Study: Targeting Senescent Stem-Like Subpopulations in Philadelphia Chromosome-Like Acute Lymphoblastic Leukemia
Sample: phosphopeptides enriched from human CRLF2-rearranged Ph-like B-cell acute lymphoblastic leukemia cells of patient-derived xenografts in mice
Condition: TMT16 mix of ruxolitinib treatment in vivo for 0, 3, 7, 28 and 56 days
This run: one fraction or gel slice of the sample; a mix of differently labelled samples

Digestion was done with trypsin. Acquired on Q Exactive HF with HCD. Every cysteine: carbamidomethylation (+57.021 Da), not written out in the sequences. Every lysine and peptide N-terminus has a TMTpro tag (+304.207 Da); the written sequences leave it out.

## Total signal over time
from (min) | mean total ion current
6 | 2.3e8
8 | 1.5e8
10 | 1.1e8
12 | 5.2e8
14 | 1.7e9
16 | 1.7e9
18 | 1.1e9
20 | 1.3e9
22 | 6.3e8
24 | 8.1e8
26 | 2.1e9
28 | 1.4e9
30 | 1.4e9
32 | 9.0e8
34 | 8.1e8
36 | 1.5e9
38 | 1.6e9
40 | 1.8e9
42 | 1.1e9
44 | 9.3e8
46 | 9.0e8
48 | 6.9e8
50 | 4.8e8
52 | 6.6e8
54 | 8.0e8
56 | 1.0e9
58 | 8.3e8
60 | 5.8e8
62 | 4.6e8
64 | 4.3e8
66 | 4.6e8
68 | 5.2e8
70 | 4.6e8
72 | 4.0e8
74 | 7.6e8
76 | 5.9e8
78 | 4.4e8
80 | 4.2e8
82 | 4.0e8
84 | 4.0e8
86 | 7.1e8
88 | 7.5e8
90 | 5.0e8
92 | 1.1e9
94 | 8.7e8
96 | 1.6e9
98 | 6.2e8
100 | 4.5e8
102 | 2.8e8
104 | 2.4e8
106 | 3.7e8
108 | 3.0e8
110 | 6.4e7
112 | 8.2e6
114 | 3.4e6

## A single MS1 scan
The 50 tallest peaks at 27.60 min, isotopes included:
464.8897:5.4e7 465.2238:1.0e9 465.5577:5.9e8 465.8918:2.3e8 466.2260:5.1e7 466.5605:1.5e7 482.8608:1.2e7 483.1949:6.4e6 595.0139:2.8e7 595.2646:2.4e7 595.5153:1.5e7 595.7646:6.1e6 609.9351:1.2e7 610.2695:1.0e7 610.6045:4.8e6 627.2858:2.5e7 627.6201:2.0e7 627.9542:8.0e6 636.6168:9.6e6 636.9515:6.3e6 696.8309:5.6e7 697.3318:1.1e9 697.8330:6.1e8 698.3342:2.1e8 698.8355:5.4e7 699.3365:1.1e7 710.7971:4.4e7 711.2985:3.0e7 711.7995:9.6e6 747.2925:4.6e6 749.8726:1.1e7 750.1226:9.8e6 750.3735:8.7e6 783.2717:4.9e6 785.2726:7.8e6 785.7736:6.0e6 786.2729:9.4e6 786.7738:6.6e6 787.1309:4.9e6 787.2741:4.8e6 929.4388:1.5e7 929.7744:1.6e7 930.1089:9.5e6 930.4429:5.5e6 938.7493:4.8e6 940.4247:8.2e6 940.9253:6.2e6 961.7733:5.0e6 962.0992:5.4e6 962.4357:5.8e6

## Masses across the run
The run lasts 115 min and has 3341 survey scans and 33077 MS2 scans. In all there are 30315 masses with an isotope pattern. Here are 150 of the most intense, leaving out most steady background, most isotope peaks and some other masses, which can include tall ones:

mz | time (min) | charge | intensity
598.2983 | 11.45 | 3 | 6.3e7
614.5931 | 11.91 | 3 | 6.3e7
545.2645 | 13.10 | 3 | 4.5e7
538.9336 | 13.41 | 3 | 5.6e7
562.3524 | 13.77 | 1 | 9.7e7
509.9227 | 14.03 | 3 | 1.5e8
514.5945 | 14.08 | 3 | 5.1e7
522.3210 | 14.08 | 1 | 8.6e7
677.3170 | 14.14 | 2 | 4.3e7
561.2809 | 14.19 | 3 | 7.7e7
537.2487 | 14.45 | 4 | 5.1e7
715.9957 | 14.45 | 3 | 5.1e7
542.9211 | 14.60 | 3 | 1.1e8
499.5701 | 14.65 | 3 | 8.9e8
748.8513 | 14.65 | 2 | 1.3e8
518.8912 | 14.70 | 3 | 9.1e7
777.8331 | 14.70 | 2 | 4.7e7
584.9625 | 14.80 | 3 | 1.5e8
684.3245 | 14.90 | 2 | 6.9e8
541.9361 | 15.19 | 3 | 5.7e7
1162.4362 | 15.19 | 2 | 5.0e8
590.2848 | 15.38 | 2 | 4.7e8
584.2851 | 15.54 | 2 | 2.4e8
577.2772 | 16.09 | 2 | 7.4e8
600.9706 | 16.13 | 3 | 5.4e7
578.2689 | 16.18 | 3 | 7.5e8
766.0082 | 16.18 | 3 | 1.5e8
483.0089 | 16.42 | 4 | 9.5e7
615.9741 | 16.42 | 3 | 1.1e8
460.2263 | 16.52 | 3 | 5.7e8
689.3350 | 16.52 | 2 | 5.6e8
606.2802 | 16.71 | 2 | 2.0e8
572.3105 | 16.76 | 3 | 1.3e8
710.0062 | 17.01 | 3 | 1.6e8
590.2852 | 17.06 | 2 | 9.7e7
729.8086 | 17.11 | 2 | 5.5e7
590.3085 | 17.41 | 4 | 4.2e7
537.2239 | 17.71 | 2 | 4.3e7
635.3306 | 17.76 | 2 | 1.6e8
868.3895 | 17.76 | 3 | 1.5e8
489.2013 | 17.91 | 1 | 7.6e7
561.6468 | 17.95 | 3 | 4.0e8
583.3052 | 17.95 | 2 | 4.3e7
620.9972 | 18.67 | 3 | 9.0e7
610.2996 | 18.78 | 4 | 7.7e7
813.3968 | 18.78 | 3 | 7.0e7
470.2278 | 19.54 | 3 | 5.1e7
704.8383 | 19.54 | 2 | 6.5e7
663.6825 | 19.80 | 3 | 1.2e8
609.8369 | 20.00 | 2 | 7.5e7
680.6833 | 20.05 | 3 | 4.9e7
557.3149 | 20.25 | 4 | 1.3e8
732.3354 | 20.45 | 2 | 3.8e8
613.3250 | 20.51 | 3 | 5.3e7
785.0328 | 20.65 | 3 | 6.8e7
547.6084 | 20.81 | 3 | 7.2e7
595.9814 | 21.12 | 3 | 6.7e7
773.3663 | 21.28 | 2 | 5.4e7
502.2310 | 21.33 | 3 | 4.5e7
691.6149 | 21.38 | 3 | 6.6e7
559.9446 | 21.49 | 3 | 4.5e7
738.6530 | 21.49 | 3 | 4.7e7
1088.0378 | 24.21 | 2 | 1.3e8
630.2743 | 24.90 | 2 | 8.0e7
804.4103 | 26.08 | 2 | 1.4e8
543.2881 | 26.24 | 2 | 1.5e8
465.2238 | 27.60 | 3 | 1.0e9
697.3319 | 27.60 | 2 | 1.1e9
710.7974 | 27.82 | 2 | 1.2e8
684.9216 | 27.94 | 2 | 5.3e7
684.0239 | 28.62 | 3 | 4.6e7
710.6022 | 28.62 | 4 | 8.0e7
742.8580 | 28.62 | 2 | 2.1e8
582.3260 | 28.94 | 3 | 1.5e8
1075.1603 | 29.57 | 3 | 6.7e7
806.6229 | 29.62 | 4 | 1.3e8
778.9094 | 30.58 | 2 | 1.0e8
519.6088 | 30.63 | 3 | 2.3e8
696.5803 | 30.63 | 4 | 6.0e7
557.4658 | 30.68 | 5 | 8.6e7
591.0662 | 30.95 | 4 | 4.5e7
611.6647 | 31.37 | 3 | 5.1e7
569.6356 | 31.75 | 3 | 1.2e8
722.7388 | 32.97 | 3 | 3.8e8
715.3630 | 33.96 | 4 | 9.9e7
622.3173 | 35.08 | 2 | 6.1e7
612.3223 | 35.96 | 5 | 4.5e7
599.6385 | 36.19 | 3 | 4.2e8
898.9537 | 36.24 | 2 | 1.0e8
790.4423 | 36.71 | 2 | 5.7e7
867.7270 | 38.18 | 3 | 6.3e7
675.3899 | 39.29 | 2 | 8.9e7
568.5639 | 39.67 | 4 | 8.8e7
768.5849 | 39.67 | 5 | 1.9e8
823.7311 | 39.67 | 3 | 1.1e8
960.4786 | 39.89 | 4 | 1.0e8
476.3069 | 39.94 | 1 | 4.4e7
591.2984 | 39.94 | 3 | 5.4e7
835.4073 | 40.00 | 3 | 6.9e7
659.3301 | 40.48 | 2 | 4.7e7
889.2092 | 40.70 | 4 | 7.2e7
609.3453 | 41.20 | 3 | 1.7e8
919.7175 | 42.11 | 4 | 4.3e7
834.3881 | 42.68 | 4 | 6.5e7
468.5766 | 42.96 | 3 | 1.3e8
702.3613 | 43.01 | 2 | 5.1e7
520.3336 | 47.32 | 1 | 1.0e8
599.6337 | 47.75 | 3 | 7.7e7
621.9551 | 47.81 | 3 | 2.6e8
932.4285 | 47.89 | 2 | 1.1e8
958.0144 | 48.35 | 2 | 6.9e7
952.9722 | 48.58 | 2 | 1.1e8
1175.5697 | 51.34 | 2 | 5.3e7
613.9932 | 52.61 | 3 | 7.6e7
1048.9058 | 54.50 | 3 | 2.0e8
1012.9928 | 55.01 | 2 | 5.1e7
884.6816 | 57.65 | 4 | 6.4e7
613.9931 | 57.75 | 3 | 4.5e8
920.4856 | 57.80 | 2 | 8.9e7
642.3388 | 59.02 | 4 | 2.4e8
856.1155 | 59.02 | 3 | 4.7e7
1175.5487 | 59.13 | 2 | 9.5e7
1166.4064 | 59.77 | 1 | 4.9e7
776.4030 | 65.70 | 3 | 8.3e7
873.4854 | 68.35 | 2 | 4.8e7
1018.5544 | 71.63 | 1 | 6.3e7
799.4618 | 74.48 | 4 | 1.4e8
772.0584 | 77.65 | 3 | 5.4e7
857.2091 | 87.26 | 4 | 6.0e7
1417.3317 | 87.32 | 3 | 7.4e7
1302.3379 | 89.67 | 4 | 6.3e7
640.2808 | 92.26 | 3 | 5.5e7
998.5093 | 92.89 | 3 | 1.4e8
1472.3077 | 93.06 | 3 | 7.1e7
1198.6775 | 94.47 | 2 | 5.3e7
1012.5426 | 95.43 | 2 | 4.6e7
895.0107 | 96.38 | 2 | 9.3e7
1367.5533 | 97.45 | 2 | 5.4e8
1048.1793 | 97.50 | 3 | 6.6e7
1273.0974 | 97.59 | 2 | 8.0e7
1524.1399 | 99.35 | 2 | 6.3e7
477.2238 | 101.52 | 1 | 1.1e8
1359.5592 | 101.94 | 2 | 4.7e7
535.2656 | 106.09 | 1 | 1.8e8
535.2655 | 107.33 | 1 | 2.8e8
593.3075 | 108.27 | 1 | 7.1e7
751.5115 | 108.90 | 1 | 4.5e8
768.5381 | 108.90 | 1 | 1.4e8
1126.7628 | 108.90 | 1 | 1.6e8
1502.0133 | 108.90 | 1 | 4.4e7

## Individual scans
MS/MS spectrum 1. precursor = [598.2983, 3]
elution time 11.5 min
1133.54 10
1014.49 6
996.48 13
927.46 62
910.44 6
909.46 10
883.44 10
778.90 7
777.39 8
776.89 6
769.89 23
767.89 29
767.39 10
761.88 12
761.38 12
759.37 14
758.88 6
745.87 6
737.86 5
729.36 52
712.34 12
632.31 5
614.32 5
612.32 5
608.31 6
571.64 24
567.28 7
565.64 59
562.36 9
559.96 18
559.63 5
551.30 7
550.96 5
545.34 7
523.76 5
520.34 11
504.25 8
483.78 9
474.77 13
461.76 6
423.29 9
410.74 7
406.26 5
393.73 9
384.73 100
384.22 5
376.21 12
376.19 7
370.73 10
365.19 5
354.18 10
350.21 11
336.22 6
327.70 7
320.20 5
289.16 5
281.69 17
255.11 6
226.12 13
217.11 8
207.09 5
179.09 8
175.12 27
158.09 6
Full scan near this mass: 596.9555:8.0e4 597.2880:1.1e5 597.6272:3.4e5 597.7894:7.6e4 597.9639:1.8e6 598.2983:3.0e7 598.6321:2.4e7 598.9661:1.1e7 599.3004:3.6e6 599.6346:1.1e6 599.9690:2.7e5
Top candidate: TRHS[Phospho]PTPQQSNR (0.99)
What each peak is:
175.12 y1
289.16 y2
376.19 y3
504.25 y4
632.31 y5
729.36 y6
365.19 y6++
927.46 y8
406.26 b1
562.36 b2
281.69 b2++
350.21 b3++
158.09 y1-NH3
712.34 y6-NH3
909.46 y8-H2O
910.44 y8-NH3
996.48 y9-H3PO4
1133.54 y10-H3PO4
567.28 y10-H3PO4++
545.34 b2-NH3
384.73 b4-H3PO4++
483.78 b6-H3PO4++
523.76 b6-H2O++
565.64 precursor-H3PO4+++
226.12 internal PQ
354.18 internal PQQ

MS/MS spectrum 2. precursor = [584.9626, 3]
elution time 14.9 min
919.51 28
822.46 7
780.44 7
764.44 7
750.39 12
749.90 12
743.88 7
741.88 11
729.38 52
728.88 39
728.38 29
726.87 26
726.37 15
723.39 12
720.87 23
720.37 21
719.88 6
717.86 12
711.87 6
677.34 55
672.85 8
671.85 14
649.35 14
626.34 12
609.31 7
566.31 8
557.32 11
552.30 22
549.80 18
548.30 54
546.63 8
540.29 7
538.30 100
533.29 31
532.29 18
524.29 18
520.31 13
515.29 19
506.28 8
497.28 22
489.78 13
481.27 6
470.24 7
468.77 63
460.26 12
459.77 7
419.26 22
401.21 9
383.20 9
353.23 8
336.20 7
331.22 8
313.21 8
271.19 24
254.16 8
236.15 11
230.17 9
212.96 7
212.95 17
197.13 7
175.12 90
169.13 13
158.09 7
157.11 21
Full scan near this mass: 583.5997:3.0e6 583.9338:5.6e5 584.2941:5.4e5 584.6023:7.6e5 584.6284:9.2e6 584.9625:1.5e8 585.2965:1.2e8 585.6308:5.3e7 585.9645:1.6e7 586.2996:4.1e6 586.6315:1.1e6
Top candidate: NEEPVRS[Phospho]PERR (0.99)
What each peak is:
175.12 y1
331.22 y2
557.32 y4
419.26 b1
548.30 b2
677.34 b3
515.29 b6++
157.11 y1-H2O
158.09 y1-NH3
313.21 y2-H2O
540.29 y4-NH3
626.34 y5-H3PO4
489.78 y8-H3PO4++
506.28 b6-H2O++
549.80 b7-H3PO4++
520.31 a2
649.35 a3
552.30 precursor-H3PO4+++
353.23 internal PVR
383.20 internal PER

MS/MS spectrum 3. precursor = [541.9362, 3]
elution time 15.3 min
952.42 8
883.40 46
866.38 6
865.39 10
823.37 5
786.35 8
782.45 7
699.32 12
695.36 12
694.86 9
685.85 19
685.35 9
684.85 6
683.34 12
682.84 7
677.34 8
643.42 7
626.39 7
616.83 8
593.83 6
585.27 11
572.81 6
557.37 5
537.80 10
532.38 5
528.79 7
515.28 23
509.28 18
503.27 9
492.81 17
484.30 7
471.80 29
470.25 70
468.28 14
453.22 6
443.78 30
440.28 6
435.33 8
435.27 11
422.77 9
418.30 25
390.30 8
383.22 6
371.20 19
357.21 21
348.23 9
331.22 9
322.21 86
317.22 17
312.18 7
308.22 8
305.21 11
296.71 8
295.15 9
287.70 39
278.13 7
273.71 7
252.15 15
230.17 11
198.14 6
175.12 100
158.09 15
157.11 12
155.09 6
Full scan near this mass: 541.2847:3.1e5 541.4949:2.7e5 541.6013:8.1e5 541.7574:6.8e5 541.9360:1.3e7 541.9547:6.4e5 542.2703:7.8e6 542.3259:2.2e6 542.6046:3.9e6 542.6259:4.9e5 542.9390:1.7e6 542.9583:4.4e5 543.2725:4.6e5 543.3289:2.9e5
Top candidate: LRS[Phospho]PSNDSAHR (0.99)
What each peak is:
175.12 y1
312.18 y2
383.22 y3
470.25 y4
585.27 y5
699.32 y6
786.35 y7
883.40 y8
418.30 b1
287.70 b2++
371.20 b3++
157.11 y1-H2O
158.09 y1-NH3
295.15 y2-NH3
453.22 y4-NH3
865.39 y8-H2O
866.38 y8-NH3
952.42 y9-H3PO4
557.37 b2-NH3
643.42 b3-H3PO4
322.21 b3-H3PO4++
528.79 b7-H3PO4++
390.30 a1
509.28 precursor-H3PO4+++
305.21 cleaved tag

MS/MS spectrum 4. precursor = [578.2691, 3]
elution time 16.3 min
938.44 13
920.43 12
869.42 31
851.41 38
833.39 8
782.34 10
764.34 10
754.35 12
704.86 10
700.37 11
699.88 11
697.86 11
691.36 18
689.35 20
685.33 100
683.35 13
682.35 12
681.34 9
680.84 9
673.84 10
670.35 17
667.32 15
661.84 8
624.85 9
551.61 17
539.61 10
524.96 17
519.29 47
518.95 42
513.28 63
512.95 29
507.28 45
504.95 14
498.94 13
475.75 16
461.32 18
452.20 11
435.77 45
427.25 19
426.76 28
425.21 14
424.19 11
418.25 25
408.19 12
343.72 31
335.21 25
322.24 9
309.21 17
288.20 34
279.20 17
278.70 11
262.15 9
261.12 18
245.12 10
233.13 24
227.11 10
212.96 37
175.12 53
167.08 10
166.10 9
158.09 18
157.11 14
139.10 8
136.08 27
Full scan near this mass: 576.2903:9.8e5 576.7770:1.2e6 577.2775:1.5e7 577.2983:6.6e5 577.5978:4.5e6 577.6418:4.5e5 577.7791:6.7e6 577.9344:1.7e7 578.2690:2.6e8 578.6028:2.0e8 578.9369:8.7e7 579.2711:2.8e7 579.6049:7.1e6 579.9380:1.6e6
Top candidate: RRS[Phospho]PS[Phospho]PYYSR (0.99)
What each peak is:
175.12 y1
262.15 y2
425.21 y3
685.33 y5
461.32 b1
309.21 b2++
157.11 y1-H2O
158.09 y1-NH3
245.12 y2-NH3
408.19 y3-NH3
667.32 y5-H2O
754.35 y6-H3PO4
851.41 y7-H3PO4
343.72 b3-H3PO4++
475.75 b5-H3PO4++
424.19 internal PYY
136.08 immonium Y

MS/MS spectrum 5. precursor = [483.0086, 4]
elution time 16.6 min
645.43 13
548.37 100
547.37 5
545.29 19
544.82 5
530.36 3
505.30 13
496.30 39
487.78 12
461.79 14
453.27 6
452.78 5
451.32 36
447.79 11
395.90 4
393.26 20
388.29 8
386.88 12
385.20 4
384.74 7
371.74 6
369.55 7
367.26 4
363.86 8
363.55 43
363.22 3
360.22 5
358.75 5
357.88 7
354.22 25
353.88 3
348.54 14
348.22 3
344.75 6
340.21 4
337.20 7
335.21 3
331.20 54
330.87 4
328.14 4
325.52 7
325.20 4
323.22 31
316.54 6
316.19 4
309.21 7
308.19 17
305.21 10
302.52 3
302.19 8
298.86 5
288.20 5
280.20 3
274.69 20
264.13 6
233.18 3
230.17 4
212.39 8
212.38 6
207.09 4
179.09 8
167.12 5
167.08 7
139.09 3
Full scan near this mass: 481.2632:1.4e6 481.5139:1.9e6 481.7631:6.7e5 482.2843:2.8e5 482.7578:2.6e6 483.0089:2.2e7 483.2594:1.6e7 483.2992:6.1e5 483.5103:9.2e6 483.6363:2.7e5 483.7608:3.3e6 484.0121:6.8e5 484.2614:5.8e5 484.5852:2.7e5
Top candidate: RRVS[Phospho]HS[Phospho]PPPK (0.99)
What each peak is:
451.32 y1
548.37 y2
274.69 y2++
645.43 y3
323.22 y3++
371.74 y4++
309.21 b2++
358.75 b3++
530.36 y2-H2O
393.26 b4-H3PO4++
461.79 b5-H3PO4++
545.29 b6-H3PO4++
305.21 cleaved tag

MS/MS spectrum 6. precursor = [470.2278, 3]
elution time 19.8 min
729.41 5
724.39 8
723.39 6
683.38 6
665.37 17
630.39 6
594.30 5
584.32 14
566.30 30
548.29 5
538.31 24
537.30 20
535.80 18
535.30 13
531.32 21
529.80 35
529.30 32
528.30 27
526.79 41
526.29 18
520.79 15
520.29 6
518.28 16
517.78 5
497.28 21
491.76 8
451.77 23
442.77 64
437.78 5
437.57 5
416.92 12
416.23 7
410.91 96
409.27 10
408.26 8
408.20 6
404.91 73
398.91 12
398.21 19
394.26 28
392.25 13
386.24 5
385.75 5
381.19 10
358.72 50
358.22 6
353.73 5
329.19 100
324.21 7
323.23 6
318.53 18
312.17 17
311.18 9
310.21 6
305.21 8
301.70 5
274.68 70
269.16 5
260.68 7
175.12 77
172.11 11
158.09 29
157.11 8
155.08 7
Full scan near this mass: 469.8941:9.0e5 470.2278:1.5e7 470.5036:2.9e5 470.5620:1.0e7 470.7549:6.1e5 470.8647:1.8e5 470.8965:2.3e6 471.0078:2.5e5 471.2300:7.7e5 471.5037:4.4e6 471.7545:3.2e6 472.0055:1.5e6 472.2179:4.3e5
Top candidate: SRVS[Phospho]VS[Phospho]PGR (0.99)
What each peak is:
175.12 y1
329.19 y3
392.25 b1
274.68 b2++
324.21 b3++
157.11 y1-H2O
158.09 y1-NH3
311.18 y3-H2O
312.17 y3-NH3
398.21 y4-H3PO4
497.28 y5-H3PO4
531.32 b2-NH3
630.39 b3-NH3
358.72 b4-H3PO4++
408.26 b5-H3PO4++
491.76 b6-H3PO4++
437.57 precursor-H3PO4+++
305.21 cleaved tag

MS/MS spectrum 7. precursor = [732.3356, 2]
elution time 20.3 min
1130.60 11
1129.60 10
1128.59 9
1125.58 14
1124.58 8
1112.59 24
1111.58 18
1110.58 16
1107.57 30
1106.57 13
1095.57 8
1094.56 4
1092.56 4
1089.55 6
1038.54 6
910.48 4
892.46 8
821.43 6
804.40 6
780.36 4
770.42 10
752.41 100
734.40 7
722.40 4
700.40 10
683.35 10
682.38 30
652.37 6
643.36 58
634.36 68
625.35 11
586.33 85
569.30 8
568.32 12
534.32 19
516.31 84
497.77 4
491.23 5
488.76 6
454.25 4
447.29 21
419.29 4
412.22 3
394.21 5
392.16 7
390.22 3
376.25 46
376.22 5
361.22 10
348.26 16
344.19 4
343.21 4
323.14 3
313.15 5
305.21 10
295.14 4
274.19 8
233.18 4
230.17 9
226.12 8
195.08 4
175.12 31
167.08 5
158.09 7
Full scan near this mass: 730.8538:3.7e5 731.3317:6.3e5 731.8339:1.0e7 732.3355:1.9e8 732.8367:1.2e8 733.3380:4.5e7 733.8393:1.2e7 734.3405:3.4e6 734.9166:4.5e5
Top candidate: AAS[Phospho]PS[Phospho]PQSVR (0.99)
What each peak is:
175.12 y1
274.19 y2
361.22 y3
586.33 y5
376.25 b1
447.29 b2
158.09 y1-NH3
343.21 y3-H2O
344.19 y3-NH3
568.32 y5-H2O
569.30 y5-NH3
752.41 y7-H3PO4
516.31 b3-H3PO4
780.36 b5-H3PO4
348.26 a1
419.29 a2
683.35 precursor-H3PO4++
226.12 internal PQ
295.14 internal PQS-H2O
313.15 internal PQS
412.22 internal PQSV
305.21 cleaved tag

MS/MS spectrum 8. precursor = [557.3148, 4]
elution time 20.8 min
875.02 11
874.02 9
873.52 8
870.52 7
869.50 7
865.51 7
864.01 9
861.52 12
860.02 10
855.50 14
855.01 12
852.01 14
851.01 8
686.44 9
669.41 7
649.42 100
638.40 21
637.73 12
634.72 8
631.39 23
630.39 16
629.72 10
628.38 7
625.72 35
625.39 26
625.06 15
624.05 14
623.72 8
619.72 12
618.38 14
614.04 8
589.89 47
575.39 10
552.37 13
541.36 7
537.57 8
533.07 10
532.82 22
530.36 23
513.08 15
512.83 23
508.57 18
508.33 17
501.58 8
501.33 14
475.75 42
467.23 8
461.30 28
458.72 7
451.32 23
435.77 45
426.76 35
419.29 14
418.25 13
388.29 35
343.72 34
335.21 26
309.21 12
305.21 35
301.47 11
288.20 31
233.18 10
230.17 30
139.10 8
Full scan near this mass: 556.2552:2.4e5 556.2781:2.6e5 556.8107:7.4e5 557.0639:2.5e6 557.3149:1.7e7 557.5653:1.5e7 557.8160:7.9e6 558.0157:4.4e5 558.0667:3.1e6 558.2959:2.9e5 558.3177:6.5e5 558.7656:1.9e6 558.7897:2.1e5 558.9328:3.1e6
Top candidate: RRS[Phospho]PS[Phospho]PKPTK (0.99)
What each peak is:
451.32 y1
552.37 y2
649.42 y3
541.36 y4++
589.89 y5++
309.21 b2++
686.44 b3-H3PO4
343.72 b3-H3PO4++
475.75 b5-H3PO4++
532.82 precursor-H3PO4++++
305.21 cleaved tag
533.07 precursor-H3PO4++++ isotope

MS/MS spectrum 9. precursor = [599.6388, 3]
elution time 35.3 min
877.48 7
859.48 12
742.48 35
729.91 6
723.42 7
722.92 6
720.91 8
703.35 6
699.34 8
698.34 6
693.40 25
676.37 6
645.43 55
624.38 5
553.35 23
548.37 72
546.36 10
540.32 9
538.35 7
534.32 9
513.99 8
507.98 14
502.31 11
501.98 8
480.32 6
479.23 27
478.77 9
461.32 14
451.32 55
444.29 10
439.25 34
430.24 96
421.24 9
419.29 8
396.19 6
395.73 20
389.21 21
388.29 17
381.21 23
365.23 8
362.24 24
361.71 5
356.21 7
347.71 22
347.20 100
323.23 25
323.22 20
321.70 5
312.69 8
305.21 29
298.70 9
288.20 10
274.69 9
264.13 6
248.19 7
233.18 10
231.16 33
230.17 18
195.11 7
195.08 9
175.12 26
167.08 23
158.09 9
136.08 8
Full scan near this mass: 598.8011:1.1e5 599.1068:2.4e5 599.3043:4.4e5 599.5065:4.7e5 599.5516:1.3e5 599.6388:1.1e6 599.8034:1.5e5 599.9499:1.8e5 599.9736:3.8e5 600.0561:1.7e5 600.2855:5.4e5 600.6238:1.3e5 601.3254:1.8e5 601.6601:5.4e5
Top candidate: RYS[Phospho]PS[Phospho]PPPK (0.99)
What each peak is:
451.32 y1
548.37 y2
274.69 y2++
645.43 y3
323.22 y3++
742.48 y4
461.32 b1
231.16 b1++
624.38 b2
312.69 b2++
396.19 b3++
693.40 b3-H3PO4
347.20 b3-H3PO4++
395.73 b4-H3PO4++
479.23 b5-H3PO4++
195.11 internal PP
136.08 immonium Y
305.21 cleaved tag

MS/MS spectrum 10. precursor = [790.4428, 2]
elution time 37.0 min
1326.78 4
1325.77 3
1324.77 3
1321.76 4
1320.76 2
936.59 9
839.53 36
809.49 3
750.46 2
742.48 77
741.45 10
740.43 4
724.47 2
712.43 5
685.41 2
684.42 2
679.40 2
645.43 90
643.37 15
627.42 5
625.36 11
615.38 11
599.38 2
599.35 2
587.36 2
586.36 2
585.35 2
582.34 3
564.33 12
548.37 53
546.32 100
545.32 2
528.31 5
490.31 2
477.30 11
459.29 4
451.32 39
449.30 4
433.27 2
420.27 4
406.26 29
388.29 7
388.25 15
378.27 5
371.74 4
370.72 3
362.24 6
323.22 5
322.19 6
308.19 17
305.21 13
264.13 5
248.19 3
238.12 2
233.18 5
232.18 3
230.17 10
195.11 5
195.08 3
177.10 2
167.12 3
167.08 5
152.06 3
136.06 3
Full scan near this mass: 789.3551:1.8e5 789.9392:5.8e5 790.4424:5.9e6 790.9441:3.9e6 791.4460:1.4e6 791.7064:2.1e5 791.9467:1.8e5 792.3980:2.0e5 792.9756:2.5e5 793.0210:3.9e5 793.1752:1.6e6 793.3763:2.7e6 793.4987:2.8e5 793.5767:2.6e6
Top candidate: TAS[Phospho]PPPPPK (0.99)
What each peak is:
451.32 y1
548.37 y2
645.43 y3
742.48 y4
371.74 y4++
839.53 y5
420.27 y5++
936.59 y6
406.26 b1
477.30 b2
627.42 y3-H2O
724.47 y4-H2O
459.29 b2-H2O
546.32 b3-H3PO4
643.37 b4-H3PO4
740.43 b5-H3PO4
378.27 a1
449.30 a2
741.45 precursor-H3PO4++
167.12 internal PP-CO
195.11 internal PP
305.21 cleaved tag

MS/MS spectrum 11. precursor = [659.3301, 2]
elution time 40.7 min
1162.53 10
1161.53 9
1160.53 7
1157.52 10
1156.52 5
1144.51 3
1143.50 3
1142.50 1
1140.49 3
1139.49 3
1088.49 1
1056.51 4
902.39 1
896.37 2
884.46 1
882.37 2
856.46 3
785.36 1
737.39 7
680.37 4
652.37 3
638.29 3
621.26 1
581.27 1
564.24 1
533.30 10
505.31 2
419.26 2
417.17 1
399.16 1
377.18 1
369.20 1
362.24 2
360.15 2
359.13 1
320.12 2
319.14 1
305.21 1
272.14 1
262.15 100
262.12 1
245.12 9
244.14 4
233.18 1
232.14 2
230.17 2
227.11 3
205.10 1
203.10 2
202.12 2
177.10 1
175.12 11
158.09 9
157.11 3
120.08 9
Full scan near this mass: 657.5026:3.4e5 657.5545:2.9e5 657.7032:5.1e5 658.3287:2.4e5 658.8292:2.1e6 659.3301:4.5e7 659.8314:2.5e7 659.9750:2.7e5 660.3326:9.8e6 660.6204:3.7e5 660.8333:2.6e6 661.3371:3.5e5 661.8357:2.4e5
Top candidate: GGNFGFGDSR (0.99)
What each peak is:
175.12 y1
262.15 y2
377.18 y3
581.27 y5
638.29 y6
785.36 y7
362.24 b1
419.26 b2
533.30 b3
680.37 b4
737.39 b5
884.46 b6
1056.51 b8
157.11 y1-H2O
158.09 y1-NH3
244.14 y2-H2O
245.12 y2-NH3
360.15 y3-NH3
417.17 y4-NH3
564.24 y5-NH3
621.26 y6-NH3
882.37 y8-NH3
505.31 a3
652.37 a4
856.46 a6
177.10 internal FG-CO
205.10 internal FG
262.12 internal NF
319.14 internal GNF
320.12 internal FGD
120.08 immonium F
305.21 cleaved tag

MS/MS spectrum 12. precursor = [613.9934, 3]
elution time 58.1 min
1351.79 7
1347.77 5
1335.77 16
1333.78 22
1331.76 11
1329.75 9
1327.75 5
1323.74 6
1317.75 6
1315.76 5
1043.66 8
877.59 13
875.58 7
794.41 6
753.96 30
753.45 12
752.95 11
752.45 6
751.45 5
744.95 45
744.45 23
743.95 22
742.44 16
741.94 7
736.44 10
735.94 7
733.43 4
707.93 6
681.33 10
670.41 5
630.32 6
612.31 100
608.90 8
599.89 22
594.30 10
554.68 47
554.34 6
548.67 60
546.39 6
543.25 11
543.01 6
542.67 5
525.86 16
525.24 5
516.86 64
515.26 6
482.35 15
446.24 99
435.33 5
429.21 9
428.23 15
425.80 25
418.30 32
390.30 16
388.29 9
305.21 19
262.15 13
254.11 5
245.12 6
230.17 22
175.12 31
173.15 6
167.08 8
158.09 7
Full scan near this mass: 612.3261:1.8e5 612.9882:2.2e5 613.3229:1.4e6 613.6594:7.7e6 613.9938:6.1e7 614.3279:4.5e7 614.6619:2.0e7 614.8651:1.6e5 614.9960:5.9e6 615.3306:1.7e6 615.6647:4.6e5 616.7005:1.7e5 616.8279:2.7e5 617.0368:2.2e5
Top candidate: LKLS[Phospho]PS[Phospho]PSSR (0.98)
What each peak is:
175.12 y1
262.15 y2
446.24 y4
418.30 b1
425.80 b2++
482.35 b3++
158.09 y1-NH3
245.12 y2-NH3
428.23 y4-H2O
429.21 y4-NH3
515.26 y5-H3PO4
612.31 y6-H3PO4
516.86 b4-H3PO4++
390.30 a1
546.39 internal KL
305.21 cleaved tag

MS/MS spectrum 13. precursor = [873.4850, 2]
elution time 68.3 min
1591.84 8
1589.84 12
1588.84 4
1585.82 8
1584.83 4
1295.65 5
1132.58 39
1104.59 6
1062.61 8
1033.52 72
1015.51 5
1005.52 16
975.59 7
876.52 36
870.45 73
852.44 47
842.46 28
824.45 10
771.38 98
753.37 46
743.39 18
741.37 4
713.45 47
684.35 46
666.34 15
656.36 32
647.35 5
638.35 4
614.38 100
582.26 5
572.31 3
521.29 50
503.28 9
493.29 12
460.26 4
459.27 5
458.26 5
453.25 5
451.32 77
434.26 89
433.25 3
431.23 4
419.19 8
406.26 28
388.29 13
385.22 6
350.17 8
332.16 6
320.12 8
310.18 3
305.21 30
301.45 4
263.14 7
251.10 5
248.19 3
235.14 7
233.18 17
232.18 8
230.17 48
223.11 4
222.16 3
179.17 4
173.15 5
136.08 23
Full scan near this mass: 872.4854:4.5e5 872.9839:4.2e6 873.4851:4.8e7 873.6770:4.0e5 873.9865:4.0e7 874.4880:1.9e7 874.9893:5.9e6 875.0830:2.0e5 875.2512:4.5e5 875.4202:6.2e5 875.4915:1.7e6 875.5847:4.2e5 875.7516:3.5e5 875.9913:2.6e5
Top candidate: ESYSVYVYK (0.99)
What each peak is:
451.32 y1
614.38 y2
713.45 y3
876.52 y4
975.59 y5
1062.61 y6
434.26 b1
521.29 b2
684.35 b3
771.38 b4
870.45 b5
1033.52 b6
1132.58 b7
1295.65 b8
503.28 b2-H2O
666.34 b3-H2O
753.37 b4-H2O
852.44 b5-H2O
1015.51 b6-H2O
406.26 a1
493.29 a2
656.36 a3
743.39 a4
842.46 a5
1005.52 a6
1104.59 a7
223.11 internal SY-CO
235.14 internal VY-CO
251.10 internal SY
263.14 internal VY
332.16 internal YSV-H2O
350.17 internal YSV
136.08 immonium Y
305.21 cleaved tag

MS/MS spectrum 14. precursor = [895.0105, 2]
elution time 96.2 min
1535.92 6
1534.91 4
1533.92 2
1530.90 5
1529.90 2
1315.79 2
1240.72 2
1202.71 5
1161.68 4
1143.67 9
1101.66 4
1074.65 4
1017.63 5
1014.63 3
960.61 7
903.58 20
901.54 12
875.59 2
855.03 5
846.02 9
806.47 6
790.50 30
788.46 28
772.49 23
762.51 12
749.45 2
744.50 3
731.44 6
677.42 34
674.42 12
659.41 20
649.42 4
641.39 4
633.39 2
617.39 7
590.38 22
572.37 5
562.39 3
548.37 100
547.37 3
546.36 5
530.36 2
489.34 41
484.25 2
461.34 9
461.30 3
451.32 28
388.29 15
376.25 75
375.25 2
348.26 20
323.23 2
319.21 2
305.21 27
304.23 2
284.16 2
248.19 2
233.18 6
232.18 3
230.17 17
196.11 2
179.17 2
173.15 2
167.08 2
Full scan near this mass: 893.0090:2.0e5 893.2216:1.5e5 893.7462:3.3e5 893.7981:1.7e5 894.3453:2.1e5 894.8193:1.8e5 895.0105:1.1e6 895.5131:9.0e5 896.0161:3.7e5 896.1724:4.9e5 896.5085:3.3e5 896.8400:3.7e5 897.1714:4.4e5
Top candidate: AITSLLGGGS[Phospho]PK (0.99)
What each peak is:
451.32 y1
548.37 y2
376.25 b1
489.34 b2
590.38 b3
677.42 b4
790.50 b5
903.58 b6
960.61 b7
1017.63 b8
1074.65 b9
530.36 y2-H2O
617.39 y3-H3PO4
674.42 y4-H3PO4
731.44 y5-H3PO4
788.46 y6-H3PO4
901.54 y7-H3PO4
1014.63 y8-H3PO4
1101.66 y9-H3PO4
1202.71 y10-H3PO4
1315.79 y11-H3PO4
572.37 b3-H2O
659.41 b4-H2O
772.49 b5-H2O
1143.67 b10-H3PO4
1240.72 b11-H3PO4
348.26 a1
461.34 a2
562.39 a3
649.42 a4
762.51 a5
875.59 a6
846.02 precursor-H3PO4++
305.21 cleaved tag

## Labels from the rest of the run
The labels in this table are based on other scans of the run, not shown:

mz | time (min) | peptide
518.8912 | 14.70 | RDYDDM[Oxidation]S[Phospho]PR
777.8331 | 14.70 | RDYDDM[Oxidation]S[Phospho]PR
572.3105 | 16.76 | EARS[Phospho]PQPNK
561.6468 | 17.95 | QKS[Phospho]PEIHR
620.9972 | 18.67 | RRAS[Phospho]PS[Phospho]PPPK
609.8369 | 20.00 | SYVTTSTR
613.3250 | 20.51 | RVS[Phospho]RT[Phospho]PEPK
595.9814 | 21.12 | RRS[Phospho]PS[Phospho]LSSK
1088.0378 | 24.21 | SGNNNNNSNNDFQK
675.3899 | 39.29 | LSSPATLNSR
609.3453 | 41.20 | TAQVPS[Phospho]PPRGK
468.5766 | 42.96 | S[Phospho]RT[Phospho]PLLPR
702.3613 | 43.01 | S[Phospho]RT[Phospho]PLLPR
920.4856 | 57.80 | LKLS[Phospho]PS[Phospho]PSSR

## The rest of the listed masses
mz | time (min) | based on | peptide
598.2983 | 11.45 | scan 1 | TRHS[Phospho]PTPQQSNR
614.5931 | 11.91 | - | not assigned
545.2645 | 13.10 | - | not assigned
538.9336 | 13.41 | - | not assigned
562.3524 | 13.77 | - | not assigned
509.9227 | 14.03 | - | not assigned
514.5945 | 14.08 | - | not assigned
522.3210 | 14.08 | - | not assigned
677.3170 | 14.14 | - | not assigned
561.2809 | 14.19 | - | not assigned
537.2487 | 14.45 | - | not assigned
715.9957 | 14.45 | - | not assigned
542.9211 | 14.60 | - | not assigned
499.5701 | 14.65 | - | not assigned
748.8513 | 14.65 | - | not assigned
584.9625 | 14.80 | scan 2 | NEEPVRS[Phospho]PERR
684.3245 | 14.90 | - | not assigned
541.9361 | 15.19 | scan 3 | LRS[Phospho]PSNDSAHR
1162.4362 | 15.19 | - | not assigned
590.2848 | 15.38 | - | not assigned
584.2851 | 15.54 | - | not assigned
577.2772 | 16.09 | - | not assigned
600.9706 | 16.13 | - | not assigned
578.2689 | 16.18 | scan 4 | RRS[Phospho]PS[Phospho]PYYSR
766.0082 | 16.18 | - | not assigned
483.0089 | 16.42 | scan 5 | RRVS[Phospho]HS[Phospho]PPPK
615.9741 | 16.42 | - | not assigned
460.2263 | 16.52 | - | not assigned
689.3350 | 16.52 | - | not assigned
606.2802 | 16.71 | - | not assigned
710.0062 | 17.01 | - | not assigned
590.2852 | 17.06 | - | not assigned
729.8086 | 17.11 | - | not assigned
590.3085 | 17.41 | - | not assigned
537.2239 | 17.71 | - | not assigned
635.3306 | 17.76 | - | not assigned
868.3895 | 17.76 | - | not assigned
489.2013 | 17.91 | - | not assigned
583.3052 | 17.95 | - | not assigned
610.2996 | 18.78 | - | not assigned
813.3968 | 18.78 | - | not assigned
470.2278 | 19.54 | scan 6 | SRVS[Phospho]VS[Phospho]PGR
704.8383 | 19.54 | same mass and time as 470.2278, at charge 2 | SRVS[Phospho]VS[Phospho]PGR
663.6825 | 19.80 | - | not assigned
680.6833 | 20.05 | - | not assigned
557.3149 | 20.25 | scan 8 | RRS[Phospho]PS[Phospho]PKPTK
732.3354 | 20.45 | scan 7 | AAS[Phospho]PS[Phospho]PQSVR
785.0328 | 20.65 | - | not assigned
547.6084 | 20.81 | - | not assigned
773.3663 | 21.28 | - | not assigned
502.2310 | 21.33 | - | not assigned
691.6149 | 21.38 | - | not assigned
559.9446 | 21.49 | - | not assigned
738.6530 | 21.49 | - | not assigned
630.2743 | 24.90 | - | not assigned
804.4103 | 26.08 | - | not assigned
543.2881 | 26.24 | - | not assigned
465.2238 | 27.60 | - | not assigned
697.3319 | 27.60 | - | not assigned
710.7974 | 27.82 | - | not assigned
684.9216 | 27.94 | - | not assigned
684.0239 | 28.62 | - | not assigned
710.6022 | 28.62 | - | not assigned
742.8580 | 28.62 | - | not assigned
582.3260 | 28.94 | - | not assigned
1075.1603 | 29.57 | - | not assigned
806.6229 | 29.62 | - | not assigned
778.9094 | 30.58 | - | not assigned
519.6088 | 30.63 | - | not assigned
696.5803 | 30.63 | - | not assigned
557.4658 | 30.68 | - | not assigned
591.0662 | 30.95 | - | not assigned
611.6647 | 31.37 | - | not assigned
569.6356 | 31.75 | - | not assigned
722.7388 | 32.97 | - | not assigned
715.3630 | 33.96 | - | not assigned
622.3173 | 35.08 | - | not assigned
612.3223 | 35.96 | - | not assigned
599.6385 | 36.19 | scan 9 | RYS[Phospho]PS[Phospho]PPPK
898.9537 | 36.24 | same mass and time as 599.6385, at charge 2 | RYS[Phospho]PS[Phospho]PPPK
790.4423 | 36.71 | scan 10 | TAS[Phospho]PPPPPK
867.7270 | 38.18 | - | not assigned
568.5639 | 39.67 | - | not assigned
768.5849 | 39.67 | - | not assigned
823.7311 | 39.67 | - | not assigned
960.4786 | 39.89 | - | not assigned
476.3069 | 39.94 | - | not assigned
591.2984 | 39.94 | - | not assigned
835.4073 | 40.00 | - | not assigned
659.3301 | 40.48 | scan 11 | GGNFGFGDSR
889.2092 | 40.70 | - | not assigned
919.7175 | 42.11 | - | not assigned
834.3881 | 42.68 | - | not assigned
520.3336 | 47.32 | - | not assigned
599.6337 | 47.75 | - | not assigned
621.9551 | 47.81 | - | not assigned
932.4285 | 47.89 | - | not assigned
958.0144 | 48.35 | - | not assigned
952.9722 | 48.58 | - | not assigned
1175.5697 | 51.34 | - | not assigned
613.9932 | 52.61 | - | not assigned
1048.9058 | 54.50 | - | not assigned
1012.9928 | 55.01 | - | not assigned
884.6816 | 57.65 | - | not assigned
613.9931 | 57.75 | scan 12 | LKLS[Phospho]PS[Phospho]PSSR
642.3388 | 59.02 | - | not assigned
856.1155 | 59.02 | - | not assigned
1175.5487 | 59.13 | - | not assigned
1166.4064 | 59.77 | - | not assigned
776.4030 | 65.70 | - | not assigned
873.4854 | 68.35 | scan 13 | ESYSVYVYK
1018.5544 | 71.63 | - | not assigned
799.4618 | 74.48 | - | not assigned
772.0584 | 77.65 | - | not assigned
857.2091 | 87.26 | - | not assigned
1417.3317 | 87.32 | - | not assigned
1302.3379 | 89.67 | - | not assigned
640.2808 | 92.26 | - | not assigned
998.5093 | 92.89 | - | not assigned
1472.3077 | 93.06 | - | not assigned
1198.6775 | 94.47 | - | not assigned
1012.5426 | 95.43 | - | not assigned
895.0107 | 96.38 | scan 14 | AITSLLGGGS[Phospho]PK
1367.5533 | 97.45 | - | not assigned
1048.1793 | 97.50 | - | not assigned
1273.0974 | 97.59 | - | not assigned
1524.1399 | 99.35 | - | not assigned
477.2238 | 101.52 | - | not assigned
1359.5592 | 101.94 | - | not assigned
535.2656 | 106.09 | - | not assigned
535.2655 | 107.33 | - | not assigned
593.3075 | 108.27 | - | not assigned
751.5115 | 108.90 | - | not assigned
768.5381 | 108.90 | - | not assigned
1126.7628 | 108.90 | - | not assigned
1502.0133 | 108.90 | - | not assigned